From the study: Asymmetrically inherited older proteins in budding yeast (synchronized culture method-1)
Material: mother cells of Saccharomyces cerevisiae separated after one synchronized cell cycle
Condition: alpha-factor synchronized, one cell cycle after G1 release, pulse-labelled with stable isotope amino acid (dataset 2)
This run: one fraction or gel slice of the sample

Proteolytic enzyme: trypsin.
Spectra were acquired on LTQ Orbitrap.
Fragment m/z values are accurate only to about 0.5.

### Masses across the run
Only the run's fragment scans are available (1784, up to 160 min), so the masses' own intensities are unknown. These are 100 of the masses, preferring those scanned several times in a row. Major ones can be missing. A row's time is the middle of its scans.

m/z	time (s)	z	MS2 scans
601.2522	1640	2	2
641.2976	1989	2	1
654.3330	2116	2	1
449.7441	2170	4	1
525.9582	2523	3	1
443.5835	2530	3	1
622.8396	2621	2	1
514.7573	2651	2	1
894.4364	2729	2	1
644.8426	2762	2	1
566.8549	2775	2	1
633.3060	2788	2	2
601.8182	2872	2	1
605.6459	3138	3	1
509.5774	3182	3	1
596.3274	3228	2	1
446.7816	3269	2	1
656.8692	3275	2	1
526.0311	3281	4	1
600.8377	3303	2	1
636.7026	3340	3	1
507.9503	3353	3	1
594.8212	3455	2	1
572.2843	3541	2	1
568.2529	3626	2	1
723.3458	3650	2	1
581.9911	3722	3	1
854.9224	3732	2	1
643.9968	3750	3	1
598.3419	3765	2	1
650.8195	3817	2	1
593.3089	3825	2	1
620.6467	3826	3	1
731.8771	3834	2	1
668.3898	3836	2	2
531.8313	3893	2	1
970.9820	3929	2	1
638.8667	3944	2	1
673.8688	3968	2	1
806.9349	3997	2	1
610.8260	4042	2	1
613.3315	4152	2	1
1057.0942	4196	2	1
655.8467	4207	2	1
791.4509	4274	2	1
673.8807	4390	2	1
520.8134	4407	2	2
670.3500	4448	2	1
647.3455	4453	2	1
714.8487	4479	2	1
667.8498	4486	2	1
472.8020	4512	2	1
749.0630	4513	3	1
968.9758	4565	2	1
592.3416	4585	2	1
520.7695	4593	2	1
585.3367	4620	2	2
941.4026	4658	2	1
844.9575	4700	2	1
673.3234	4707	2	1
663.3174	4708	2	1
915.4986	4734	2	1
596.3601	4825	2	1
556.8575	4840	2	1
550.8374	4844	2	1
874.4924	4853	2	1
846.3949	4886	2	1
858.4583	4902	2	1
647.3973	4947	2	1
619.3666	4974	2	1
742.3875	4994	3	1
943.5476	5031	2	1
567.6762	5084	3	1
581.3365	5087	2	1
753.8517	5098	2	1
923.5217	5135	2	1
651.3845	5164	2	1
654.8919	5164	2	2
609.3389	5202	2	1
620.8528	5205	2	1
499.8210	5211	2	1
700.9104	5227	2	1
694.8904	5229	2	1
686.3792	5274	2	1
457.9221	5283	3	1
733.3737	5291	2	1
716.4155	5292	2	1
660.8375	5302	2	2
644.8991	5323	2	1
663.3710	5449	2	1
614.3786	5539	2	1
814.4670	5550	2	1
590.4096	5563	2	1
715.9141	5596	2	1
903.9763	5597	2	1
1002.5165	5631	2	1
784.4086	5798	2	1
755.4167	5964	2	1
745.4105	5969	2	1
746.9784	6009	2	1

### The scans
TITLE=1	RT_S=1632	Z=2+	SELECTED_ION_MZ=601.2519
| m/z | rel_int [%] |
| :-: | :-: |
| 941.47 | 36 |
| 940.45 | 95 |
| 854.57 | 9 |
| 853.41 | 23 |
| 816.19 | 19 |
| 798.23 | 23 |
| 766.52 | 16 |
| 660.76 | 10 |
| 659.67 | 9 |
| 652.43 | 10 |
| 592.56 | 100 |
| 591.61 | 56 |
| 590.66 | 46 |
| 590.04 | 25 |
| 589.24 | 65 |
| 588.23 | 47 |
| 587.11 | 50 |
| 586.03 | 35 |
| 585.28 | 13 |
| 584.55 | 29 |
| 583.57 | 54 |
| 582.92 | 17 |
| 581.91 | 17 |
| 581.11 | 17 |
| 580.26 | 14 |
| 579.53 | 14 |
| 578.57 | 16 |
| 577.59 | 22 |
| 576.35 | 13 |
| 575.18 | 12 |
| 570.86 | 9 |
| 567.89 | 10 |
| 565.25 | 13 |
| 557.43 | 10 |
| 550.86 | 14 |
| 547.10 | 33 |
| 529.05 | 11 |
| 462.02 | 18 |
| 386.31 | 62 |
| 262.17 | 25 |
Likeliest peptide: TC[+57.0215]SSC[+57.0215]GYPAAK
Estimated confidence: confident
Protein: Large ribosomal subunit protein eL37A (RPL37A, P49166)
Assignments: 262.17 (b2+), 386.31 (y4+), 550.86 (y10++), 592.56 (prec-H2O++), 766.52 (y7+), 798.23 (b7-H2O+), 816.19 (b7+), 853.41 (y8+), 854.57 (y8+ isotope), 940.45 (y9+), 941.47 (y9+ isotope)

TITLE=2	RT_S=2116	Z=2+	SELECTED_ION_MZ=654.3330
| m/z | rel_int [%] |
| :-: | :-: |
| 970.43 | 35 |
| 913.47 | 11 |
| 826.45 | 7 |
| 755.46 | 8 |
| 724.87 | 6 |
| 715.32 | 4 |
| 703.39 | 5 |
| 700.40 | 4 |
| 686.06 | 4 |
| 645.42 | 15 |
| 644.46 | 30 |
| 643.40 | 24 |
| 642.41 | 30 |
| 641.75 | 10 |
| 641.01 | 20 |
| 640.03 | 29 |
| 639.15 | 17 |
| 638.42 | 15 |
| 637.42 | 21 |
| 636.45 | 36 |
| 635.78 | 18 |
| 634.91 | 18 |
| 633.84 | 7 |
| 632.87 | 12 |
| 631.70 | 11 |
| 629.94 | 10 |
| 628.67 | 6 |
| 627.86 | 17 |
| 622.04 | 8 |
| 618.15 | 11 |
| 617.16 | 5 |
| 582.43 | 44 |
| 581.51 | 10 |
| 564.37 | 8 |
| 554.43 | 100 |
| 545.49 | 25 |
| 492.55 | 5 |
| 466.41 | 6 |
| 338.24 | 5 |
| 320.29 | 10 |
Likeliest peptide: SLHGSAYASVTSK
Estimated confidence: confident
Protein: Transposon Ty2-C Gag-Pol polyprotein (TY2B-C, P25384) (or a close relative)
Assignments: 320.29 (b3-H2O+), 338.24 (b3+), 545.49 (y11-H2O++), 554.43 (y11++), 581.51 (b12++), 755.46 (y7+), 826.45 (y8+), 913.47 (y9+), 970.43 (y10+)

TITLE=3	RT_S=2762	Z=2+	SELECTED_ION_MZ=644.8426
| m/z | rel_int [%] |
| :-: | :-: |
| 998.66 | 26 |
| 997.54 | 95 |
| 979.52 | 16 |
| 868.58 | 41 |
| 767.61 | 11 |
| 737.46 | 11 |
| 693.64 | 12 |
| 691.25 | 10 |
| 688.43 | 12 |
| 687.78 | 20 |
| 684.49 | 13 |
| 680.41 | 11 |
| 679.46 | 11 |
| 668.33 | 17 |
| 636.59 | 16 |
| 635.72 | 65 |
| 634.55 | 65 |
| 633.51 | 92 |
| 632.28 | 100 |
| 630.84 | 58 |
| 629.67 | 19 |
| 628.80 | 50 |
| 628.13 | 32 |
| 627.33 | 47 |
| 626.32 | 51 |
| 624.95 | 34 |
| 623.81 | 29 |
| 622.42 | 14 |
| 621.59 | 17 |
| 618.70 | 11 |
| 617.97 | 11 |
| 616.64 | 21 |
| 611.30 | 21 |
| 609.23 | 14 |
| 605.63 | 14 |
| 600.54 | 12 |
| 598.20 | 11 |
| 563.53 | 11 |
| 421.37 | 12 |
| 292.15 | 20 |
Likeliest peptide: YKETLYSGISK
Estimated confidence: confident
Protein: Elongator complex protein 1 (IKI3, Q06706)
Assignments: 292.15 (b2+), 421.37 (b3+), 563.53 (y10++), 635.72 (prec-H2O++), 767.61 (y7+), 868.58 (y8+), 979.52 (y9-H2O+), 997.54 (y9+), 998.66 (y9+ isotope)

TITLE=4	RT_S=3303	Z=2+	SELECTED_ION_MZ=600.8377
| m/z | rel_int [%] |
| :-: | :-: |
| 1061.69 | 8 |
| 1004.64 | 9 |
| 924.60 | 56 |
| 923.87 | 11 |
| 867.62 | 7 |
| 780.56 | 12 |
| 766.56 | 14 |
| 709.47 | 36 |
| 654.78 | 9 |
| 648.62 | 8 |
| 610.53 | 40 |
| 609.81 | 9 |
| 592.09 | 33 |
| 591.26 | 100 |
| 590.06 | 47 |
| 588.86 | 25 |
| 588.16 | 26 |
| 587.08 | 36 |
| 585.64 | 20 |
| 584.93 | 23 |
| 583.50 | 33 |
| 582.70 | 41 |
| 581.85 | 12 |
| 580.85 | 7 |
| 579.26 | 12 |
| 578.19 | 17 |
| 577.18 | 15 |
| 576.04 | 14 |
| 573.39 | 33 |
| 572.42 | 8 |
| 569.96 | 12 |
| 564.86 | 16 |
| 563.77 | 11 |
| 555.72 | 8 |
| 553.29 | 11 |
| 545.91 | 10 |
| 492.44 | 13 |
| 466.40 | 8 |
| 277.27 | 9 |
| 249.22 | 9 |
Likeliest peptide: IYGSAVGSLATR[+6.0201]
Estimated confidence: confident
Protein: Heat shock protein 70 homolog LHS1 (LHS1, P36016)
Assignments: 249.22 (a2+), 277.27 (b2+), 466.40 (y4+), 492.44 (b5+), 553.29 (y5+), 573.39 (b6-H2O+), 591.26 (b6+), 610.53 (y6+), 648.62 (b7+), 709.47 (y7+), 780.56 (y8+), 867.62 (y9+), 924.60 (y10+)

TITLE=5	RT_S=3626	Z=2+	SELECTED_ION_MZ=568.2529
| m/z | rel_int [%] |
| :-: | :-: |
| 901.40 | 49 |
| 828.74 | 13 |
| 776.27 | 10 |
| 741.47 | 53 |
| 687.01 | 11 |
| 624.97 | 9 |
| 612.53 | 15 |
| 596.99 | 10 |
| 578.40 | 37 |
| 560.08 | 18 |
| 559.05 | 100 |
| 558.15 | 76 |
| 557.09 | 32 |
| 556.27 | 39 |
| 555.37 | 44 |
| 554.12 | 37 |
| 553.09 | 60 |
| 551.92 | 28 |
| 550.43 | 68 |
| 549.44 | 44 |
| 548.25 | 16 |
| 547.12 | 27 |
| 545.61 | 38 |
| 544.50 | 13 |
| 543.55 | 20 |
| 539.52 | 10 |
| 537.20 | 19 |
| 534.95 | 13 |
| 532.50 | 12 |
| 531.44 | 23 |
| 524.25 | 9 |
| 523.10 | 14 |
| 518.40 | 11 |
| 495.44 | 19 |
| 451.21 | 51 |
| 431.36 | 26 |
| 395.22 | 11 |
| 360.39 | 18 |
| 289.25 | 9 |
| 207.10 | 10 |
Likeliest peptide: SFC[+57.0215]YFAANR
Estimated confidence: confident
Protein: Serine/threonine-protein kinase KSP1 (KSP1, P38691)
Assignments: 207.10 (a2+), 289.25 (y2+), 360.39 (y3+), 395.22 (b3+), 431.36 (y4+), 451.21 (y7++), 558.15 (b4+), 559.05 (prec-H2O++), 578.40 (y5+), 741.47 (y6+), 776.27 (b6+), 901.40 (y7+)

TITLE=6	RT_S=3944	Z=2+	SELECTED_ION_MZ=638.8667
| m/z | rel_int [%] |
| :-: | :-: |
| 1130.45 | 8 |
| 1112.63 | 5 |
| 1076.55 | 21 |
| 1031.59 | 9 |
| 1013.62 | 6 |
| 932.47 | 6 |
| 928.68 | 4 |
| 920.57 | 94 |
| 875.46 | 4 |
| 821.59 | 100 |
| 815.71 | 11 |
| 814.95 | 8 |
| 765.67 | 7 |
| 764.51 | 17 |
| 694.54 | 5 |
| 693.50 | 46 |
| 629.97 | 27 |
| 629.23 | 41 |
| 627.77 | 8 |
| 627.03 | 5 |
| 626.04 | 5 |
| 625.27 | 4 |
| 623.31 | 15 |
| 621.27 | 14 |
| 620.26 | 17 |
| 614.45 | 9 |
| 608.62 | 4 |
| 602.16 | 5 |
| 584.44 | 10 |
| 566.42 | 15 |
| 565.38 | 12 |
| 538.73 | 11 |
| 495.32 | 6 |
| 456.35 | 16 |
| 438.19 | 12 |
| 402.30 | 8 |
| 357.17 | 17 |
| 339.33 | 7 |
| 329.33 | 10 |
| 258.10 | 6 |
Likeliest peptide: SIGVVGAGAYGVVK
Estimated confidence: confident
Protein: Serine/threonine-protein kinase HAL5 (HAL5, P38970)
Assignments: 258.10 (b3+), 329.33 (a4+), 339.33 (b4-H2O+), 357.17 (b4+), 402.30 (y4+), 438.19 (b5-H2O+), 456.35 (b5+), 495.32 (b6-H2O+), 538.73 (y12++), 565.38 (y5+), 566.42 (b7-H2O+), 584.44 (b7+), 623.31 (b8-H2O+), 629.97 (prec-H2O++), 693.50 (y7+), 764.51 (y8+), 765.67 (y8+ isotope), 821.59 (y9+), 875.46 (b10+), 920.57 (y10+), 932.47 (b11+), 1013.62 (b12-H2O+), 1031.59 (b12+), 1076.55 (y12+), 1112.63 (b13-H2O+)

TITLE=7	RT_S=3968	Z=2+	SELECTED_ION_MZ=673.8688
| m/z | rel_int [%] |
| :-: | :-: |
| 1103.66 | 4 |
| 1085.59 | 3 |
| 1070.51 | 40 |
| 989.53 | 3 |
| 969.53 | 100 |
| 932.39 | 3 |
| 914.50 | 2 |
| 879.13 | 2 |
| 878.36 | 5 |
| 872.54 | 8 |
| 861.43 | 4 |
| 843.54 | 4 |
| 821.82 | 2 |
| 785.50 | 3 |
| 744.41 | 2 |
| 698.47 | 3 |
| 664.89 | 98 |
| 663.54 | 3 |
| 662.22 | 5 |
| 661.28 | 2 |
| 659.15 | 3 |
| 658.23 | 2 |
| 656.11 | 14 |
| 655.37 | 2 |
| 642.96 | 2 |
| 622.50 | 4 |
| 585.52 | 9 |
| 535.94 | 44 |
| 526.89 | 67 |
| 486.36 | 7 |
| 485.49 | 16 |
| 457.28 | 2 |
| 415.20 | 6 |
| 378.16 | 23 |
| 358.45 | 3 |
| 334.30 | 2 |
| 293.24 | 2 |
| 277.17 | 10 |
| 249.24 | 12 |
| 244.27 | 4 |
Likeliest peptide: YLTPSSLVAGNPK
Estimated confidence: confident
Protein: Fimbrin (SAC6, P32599)
Assignments: 244.27 (y2+), 249.24 (a2+), 277.17 (b2+), 293.24 (y6++), 358.45 (y3+), 378.16 (b3+), 415.20 (y4+), 457.28 (b4-H2O+), 485.49 (y10++), 526.89 (y11-H2O++), 535.94 (y11++), 585.52 (y6+), 664.89 (prec-H2O++), 698.47 (y7+), 744.41 (b7-H2O+), 785.50 (y8+), 843.54 (b8-H2O+), 861.43 (b8+), 872.54 (y9+), 914.50 (b9-H2O+), 932.39 (b9+), 969.53 (y10+), 989.53 (b10+), 1070.51 (y11+), 1085.59 (b11-H2O+), 1103.66 (b11+)

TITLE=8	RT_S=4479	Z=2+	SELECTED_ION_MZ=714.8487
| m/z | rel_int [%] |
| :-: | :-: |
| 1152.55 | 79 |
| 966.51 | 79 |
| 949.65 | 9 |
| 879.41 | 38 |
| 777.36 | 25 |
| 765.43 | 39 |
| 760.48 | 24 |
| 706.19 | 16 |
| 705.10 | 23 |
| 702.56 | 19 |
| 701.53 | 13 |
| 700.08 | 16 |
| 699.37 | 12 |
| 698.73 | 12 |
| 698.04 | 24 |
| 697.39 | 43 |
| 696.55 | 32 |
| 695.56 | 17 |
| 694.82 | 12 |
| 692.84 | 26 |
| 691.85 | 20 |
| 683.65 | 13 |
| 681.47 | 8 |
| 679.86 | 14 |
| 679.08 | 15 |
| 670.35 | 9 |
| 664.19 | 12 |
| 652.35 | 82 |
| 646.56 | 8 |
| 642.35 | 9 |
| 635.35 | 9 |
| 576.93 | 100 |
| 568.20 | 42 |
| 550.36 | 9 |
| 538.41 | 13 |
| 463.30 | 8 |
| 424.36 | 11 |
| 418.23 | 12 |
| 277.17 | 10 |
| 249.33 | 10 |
Likeliest peptide: YLWSNINNNYK
Estimated confidence: confident
Protein: Small ribosomal subunit protein uS3m (VAR1, P02381)
Assignments: 249.33 (a2+), 277.17 (b2+), 424.36 (y3+), 463.30 (b3+), 538.41 (y4+), 550.36 (b4+), 576.93 (y9++), 635.35 (y5-NH3+), 652.35 (y5+), 760.48 (b6-NH3+), 765.43 (y6+), 777.36 (b6+), 879.41 (y7+), 966.51 (y8+), 1152.55 (y9+)

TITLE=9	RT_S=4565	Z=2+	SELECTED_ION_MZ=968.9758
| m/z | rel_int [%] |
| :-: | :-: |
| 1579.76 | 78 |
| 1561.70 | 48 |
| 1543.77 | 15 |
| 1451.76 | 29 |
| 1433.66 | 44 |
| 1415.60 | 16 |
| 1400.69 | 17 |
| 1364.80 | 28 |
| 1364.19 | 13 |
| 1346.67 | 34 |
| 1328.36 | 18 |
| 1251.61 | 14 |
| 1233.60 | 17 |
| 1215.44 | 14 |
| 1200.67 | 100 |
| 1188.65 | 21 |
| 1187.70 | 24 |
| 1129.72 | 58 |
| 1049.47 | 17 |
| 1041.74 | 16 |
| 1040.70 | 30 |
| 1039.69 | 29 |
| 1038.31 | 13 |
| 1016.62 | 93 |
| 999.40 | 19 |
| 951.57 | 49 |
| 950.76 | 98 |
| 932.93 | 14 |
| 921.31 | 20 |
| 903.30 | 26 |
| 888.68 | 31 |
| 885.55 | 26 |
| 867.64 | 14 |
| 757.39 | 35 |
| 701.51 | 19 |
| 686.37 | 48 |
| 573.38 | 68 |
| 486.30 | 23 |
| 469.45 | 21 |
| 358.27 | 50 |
Likeliest peptide: TTSSC[+57.0215]SIAIQMALSQPNK
Estimated confidence: confident
Protein: ATPase GET3 (GET3, Q12154)
Assignments: 358.27 (y3+), 486.30 (y4+), 573.38 (y5+), 686.37 (y6+), 757.39 (y7+), 888.68 (y8+), 903.30 (b9-H2O+), 921.31 (b9+), 1016.62 (y9+), 1049.47 (b10+), 1129.72 (y10+), 1200.67 (y11+), 1233.60 (b12-H2O+), 1251.61 (b12+), 1346.67 (b13-H2O+), 1364.80 (b13+), 1400.69 (y13+), 1433.66 (b14-H2O+), 1451.76 (b14+), 1543.77 (y14-NH3+), 1561.70 (b15-H2O+), 1579.76 (b15+)

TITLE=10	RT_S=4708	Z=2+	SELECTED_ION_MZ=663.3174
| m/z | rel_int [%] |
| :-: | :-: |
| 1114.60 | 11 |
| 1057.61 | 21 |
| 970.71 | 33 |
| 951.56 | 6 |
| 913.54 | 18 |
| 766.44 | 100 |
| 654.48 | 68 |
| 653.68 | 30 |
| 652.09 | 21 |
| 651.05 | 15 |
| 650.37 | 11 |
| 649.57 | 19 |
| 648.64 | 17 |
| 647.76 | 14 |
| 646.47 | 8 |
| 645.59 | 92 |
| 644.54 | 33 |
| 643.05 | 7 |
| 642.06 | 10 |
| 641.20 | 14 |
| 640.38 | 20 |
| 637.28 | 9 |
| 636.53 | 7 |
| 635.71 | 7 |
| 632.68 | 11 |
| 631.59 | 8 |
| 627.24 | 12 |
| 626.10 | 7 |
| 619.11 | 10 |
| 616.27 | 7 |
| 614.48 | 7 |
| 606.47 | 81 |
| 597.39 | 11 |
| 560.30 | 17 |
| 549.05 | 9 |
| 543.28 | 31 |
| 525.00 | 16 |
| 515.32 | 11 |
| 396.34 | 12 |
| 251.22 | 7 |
Likeliest peptide: NPGSGFPFGNGFK
Estimated confidence: confident
Protein: DnaJ-like chaperone JEM1 (JEM1, P40358)
Assignments: 251.22 (b3-H2O+), 396.34 (b5-NH3+), 543.28 (b6-NH3+), 549.05 (y11-H2O++), 560.30 (b6+), 597.39 (y12-H2O++), 606.47 (y12++), 640.38 (b7-NH3+), 654.48 (prec-H2O++), 766.44 (y7+), 913.54 (y8+), 970.71 (y9+), 1057.61 (y10+), 1114.60 (y11+)

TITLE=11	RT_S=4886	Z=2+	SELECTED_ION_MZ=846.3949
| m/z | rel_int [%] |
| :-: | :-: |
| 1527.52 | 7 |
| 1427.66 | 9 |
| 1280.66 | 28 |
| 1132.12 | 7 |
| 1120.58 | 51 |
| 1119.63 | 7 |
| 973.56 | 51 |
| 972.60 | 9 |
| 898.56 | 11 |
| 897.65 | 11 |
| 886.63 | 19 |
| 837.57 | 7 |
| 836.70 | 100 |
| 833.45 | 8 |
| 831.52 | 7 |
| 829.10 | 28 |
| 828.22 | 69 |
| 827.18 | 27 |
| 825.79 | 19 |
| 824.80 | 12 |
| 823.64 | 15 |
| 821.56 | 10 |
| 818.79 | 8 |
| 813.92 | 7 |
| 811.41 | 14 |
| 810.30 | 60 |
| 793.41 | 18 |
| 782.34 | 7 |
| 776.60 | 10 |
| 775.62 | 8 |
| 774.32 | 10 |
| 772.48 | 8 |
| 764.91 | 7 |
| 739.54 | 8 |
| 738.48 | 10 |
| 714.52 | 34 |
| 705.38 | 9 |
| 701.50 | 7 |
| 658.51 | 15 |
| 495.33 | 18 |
Likeliest peptide: YTFC[+57.0215]FSNNYGTALK[+6.0201]
Estimated confidence: confident
Protein: Protein ERP2 (ERP2, P39704)
Assignments: 495.33 (y5+), 658.51 (y6+), 701.50 (b5-H2O+), 705.38 (y12-H2O++), 714.52 (y12++), 764.91 (y13++), 772.48 (y7+), 886.63 (y8+), 973.56 (y9+), 1120.58 (y10+), 1280.66 (y11+), 1427.66 (y12+)

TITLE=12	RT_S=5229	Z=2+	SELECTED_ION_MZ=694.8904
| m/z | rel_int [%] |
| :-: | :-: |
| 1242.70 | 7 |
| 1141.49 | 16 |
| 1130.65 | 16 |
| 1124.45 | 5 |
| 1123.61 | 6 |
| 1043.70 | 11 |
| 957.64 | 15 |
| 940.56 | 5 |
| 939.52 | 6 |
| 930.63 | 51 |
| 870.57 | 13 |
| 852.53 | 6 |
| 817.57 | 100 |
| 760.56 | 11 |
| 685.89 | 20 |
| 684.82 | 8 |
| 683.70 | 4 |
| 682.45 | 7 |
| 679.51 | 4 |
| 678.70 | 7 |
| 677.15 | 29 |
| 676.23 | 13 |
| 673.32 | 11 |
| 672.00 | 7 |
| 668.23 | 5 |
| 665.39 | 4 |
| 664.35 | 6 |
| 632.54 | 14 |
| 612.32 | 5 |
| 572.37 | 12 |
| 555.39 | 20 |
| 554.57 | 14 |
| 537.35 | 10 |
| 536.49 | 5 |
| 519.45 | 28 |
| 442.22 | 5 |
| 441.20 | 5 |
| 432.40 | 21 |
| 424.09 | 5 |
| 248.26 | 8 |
Likeliest peptide: NGSSLLGQISAITK
Estimated confidence: confident
Protein: rRNA biogenesis protein RRP5 (RRP5, Q05022)
Assignments: 248.26 (y2+), 432.40 (y4+), 441.20 (b5-H2O+), 519.45 (y5+), 555.39 (b6-NH3+), 572.37 (b6+), 612.32 (b7-NH3+), 632.54 (y6+), 685.89 (prec-H2O++), 760.56 (y7+), 817.57 (y8+), 852.53 (b9-H2O+), 870.57 (b9+), 930.63 (y9+), 939.52 (b10-H2O+), 957.64 (b10+), 1043.70 (y10+), 1123.61 (b12-H2O+), 1124.45 (b12-H2O+ isotope), 1130.65 (y11+), 1242.70 (b13+)

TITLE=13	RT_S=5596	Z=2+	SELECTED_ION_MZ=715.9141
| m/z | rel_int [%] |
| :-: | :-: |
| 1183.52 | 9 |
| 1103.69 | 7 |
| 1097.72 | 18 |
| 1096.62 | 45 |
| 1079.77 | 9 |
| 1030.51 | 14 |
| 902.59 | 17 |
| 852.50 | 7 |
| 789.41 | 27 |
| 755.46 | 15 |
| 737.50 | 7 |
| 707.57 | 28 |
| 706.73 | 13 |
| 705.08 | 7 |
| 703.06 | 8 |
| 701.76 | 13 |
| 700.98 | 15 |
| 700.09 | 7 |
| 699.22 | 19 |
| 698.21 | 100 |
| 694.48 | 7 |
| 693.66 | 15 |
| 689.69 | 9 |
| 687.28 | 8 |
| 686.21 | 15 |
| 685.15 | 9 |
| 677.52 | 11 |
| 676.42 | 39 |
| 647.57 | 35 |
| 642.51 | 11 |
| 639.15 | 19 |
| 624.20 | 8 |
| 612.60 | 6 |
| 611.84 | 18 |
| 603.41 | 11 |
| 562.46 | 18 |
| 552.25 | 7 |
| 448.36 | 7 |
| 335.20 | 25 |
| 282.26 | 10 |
Likeliest peptide: STVIQLLNNISTK
Estimated confidence: confident
Protein: Protein ARG5,6, mitochondrial (ARG5,6, Q01217)
Assignments: 335.20 (y3+), 448.36 (y4+), 562.46 (y5+), 642.51 (b6+), 676.42 (y6+), 677.52 (y6+ isotope), 706.73 (prec-H2O++), 737.50 (b7-H2O+), 755.46 (b7+), 789.41 (y7+), 852.50 (b8-NH3+), 902.59 (y8+), 1030.51 (y9+), 1096.62 (b10+), 1097.72 (b10+ isotope)

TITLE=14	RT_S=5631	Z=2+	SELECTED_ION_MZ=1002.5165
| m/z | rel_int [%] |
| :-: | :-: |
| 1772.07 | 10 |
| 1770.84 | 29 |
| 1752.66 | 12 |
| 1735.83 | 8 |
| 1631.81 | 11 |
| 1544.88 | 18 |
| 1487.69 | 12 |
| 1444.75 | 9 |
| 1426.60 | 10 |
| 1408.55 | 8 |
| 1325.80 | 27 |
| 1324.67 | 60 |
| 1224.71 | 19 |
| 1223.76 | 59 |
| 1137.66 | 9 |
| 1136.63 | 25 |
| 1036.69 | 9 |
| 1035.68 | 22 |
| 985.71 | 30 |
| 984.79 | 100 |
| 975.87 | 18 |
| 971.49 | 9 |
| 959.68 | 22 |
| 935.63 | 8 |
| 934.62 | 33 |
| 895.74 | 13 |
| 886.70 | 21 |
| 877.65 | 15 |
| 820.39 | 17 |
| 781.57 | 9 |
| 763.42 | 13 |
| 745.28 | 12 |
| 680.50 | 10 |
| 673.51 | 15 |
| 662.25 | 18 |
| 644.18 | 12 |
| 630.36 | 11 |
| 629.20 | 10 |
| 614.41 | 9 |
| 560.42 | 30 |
Likeliest peptide: TLSASGYTSTTNFLNLVSK
Estimated confidence: confident
Protein: Aminopeptidase 2, mitochondrial (APE2, P32454)
Assignments: 560.42 (y5+), 673.51 (y6+), 680.50 (b7+), 763.42 (b8-H2O+), 781.57 (b8+), 886.70 (y17-H2O++), 895.74 (y17++), 934.62 (y8+), 935.63 (y8+ isotope), 1035.68 (y9+), 1036.69 (y9+ isotope), 1136.63 (y10+), 1137.66 (y10+ isotope), 1223.76 (y11+), 1224.71 (y11+ isotope), 1324.67 (y12+), 1325.80 (y12+ isotope), 1444.75 (b14+), 1544.88 (y14+), 1631.81 (y15+), 1770.84 (b17+)

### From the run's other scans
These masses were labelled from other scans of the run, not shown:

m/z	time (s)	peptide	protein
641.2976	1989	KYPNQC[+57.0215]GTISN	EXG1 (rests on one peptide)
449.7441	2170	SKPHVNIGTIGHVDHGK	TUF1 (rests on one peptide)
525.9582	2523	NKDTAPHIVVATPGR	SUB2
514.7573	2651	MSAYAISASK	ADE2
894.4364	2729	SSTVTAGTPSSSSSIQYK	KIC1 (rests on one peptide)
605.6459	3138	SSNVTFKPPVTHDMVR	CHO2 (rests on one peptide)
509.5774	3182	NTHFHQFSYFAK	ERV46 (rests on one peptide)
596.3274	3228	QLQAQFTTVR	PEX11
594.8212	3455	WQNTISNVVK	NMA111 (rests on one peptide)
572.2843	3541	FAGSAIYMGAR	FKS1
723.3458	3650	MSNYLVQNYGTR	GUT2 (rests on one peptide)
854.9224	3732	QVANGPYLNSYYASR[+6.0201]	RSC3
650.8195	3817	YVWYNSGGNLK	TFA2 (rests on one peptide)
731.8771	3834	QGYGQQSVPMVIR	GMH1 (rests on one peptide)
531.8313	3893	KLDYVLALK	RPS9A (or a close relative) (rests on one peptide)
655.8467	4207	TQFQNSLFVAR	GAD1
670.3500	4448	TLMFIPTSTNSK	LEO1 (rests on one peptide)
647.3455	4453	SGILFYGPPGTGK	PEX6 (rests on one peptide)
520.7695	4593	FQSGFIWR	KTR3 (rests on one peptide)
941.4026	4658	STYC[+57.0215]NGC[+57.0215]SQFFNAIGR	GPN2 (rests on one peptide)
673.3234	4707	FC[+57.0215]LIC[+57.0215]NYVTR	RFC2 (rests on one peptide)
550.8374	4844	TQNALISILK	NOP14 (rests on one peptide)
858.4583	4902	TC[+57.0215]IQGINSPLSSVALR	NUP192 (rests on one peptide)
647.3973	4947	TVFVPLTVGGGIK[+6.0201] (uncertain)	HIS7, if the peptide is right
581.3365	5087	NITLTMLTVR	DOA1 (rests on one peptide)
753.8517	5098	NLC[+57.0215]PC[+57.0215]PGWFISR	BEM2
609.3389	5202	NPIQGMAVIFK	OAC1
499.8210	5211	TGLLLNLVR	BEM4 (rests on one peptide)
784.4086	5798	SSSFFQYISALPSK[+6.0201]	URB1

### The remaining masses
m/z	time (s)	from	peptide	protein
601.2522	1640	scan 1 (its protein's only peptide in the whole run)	TC[+57.0215]SSC[+57.0215]GYPAAK	RPL37A (rests on one peptide)
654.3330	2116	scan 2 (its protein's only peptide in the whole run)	SLHGSAYASVTSK	TY2B-C (or a close relative) (rests on one peptide)
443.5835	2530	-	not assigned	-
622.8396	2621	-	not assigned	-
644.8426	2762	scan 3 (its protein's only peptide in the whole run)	YKETLYSGISK	IKI3 (rests on one peptide)
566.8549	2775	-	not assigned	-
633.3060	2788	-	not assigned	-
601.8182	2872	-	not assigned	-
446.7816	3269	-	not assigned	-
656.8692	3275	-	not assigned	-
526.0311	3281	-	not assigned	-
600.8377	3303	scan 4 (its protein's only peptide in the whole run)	IYGSAVGSLATR[+6.0201]	LHS1 (rests on one peptide)
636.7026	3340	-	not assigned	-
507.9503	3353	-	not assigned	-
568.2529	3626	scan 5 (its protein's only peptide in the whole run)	SFC[+57.0215]YFAANR	KSP1 (rests on one peptide)
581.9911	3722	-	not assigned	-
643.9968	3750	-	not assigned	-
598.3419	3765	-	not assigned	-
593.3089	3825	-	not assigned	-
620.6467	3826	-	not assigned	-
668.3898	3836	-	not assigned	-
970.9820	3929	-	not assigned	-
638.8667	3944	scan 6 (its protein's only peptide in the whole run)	SIGVVGAGAYGVVK	HAL5 (rests on one peptide)
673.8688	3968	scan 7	YLTPSSLVAGNPK	SAC6
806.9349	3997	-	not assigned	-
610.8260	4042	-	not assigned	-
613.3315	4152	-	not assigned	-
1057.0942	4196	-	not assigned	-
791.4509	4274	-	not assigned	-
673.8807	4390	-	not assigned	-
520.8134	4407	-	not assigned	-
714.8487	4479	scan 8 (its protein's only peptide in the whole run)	YLWSNINNNYK	VAR1 (rests on one peptide)
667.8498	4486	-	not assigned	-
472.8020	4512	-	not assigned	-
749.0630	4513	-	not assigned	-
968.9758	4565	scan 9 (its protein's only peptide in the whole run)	TTSSC[+57.0215]SIAIQMALSQPNK	GET3 (rests on one peptide)
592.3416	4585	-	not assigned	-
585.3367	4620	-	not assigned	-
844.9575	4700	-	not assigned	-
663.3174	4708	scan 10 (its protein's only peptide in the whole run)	NPGSGFPFGNGFK	JEM1 (rests on one peptide)
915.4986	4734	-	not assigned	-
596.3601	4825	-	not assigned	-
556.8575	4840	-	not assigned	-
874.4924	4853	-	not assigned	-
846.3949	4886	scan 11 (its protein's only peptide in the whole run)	YTFC[+57.0215]FSNNYGTALK[+6.0201]	ERP2 (rests on one peptide)
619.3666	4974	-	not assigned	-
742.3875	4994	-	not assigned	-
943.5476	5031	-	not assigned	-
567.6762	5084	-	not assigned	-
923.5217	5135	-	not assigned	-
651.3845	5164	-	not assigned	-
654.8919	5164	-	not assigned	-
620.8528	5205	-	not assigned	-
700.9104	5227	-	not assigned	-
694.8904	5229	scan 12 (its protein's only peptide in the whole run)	NGSSLLGQISAITK	RRP5 (rests on one peptide)
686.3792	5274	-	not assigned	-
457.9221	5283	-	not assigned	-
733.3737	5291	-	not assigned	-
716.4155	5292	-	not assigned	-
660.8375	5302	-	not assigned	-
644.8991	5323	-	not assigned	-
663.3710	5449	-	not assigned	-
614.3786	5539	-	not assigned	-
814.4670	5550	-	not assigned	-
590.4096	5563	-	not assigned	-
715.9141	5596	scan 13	STVIQLLNNISTK	ARG5,6
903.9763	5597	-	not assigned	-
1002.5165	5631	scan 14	TLSASGYTSTTNFLNLVSK	APE2
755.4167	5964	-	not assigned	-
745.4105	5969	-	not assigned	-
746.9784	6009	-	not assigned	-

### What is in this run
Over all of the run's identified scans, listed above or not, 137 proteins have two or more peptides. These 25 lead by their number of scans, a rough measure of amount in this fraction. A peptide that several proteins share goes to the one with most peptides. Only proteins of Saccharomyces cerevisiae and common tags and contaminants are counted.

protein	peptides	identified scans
Pyruvate decarboxylase isozyme 1 (PDC1, P06169)	5	80
Alcohol dehydrogenase 1 (ADH1, P00330)	2	47
Fructose-bisphosphate aldolase (FBA1, P14540)	3	46
Phosphoglycerate mutase 1 (GPM1, P00950)	2	18
Fatty acid synthase subunit beta (FAS1, P07149)	7	10
Polyadenylate-binding protein, cytoplasmic and nuclear (PAB1, P04147)	4	8
Large ribosomal subunit protein uL11A (RPL12A, P0CX53)	3	8
Glyceraldehyde-3-phosphate dehydrogenase 3 (TDH3, P00359) (or a close relative)	3	7
Non-selective voltage-gated ion channel 1 (POR1, P04840)	3	6
Keratin, type II cytoskeletal 1 (KRT1, P04264, Homo sapiens), a common contaminant	5	5
Large ribosomal subunit protein uL4A (RPL4A, P10664)	4	5
Cysteine--tRNA ligase (YNL247W, P53852)	4	5
Nucleoporin NSP1 (NSP1, P14907)	4	5
Pyruvate kinase 1 (CDC19, P00549)	3	5
Isoleucine--tRNA ligase, cytoplasmic (ILS1, P09436)	3	5
Elongation factor 3A (YEF3, P16521)	2	5
Acetyl-CoA carboxylase (ACC1, Q00955)	4	4
Pentafunctional AROM polypeptide (ARO1, P08566)	4	4
Transcriptional modulator WTM1 (WTM1, Q12363)	4	4
Ferrochelatase, mitochondrial (HEM15, P16622)	3	4
Clathrin heavy chain (CHC1, P22137)	3	4
Nucleoporin NUP2 (NUP2, P32499)	3	4
Branched-chain-amino-acid aminotransferase, mitochondrial (BAT1, P38891)	3	4
Phosphoribosylformylglycinamidine synthase (ADE6, P38972)	3	4
Eukaryotic translation initiation factor 3 subunit A (RPG1, P38249)	2	4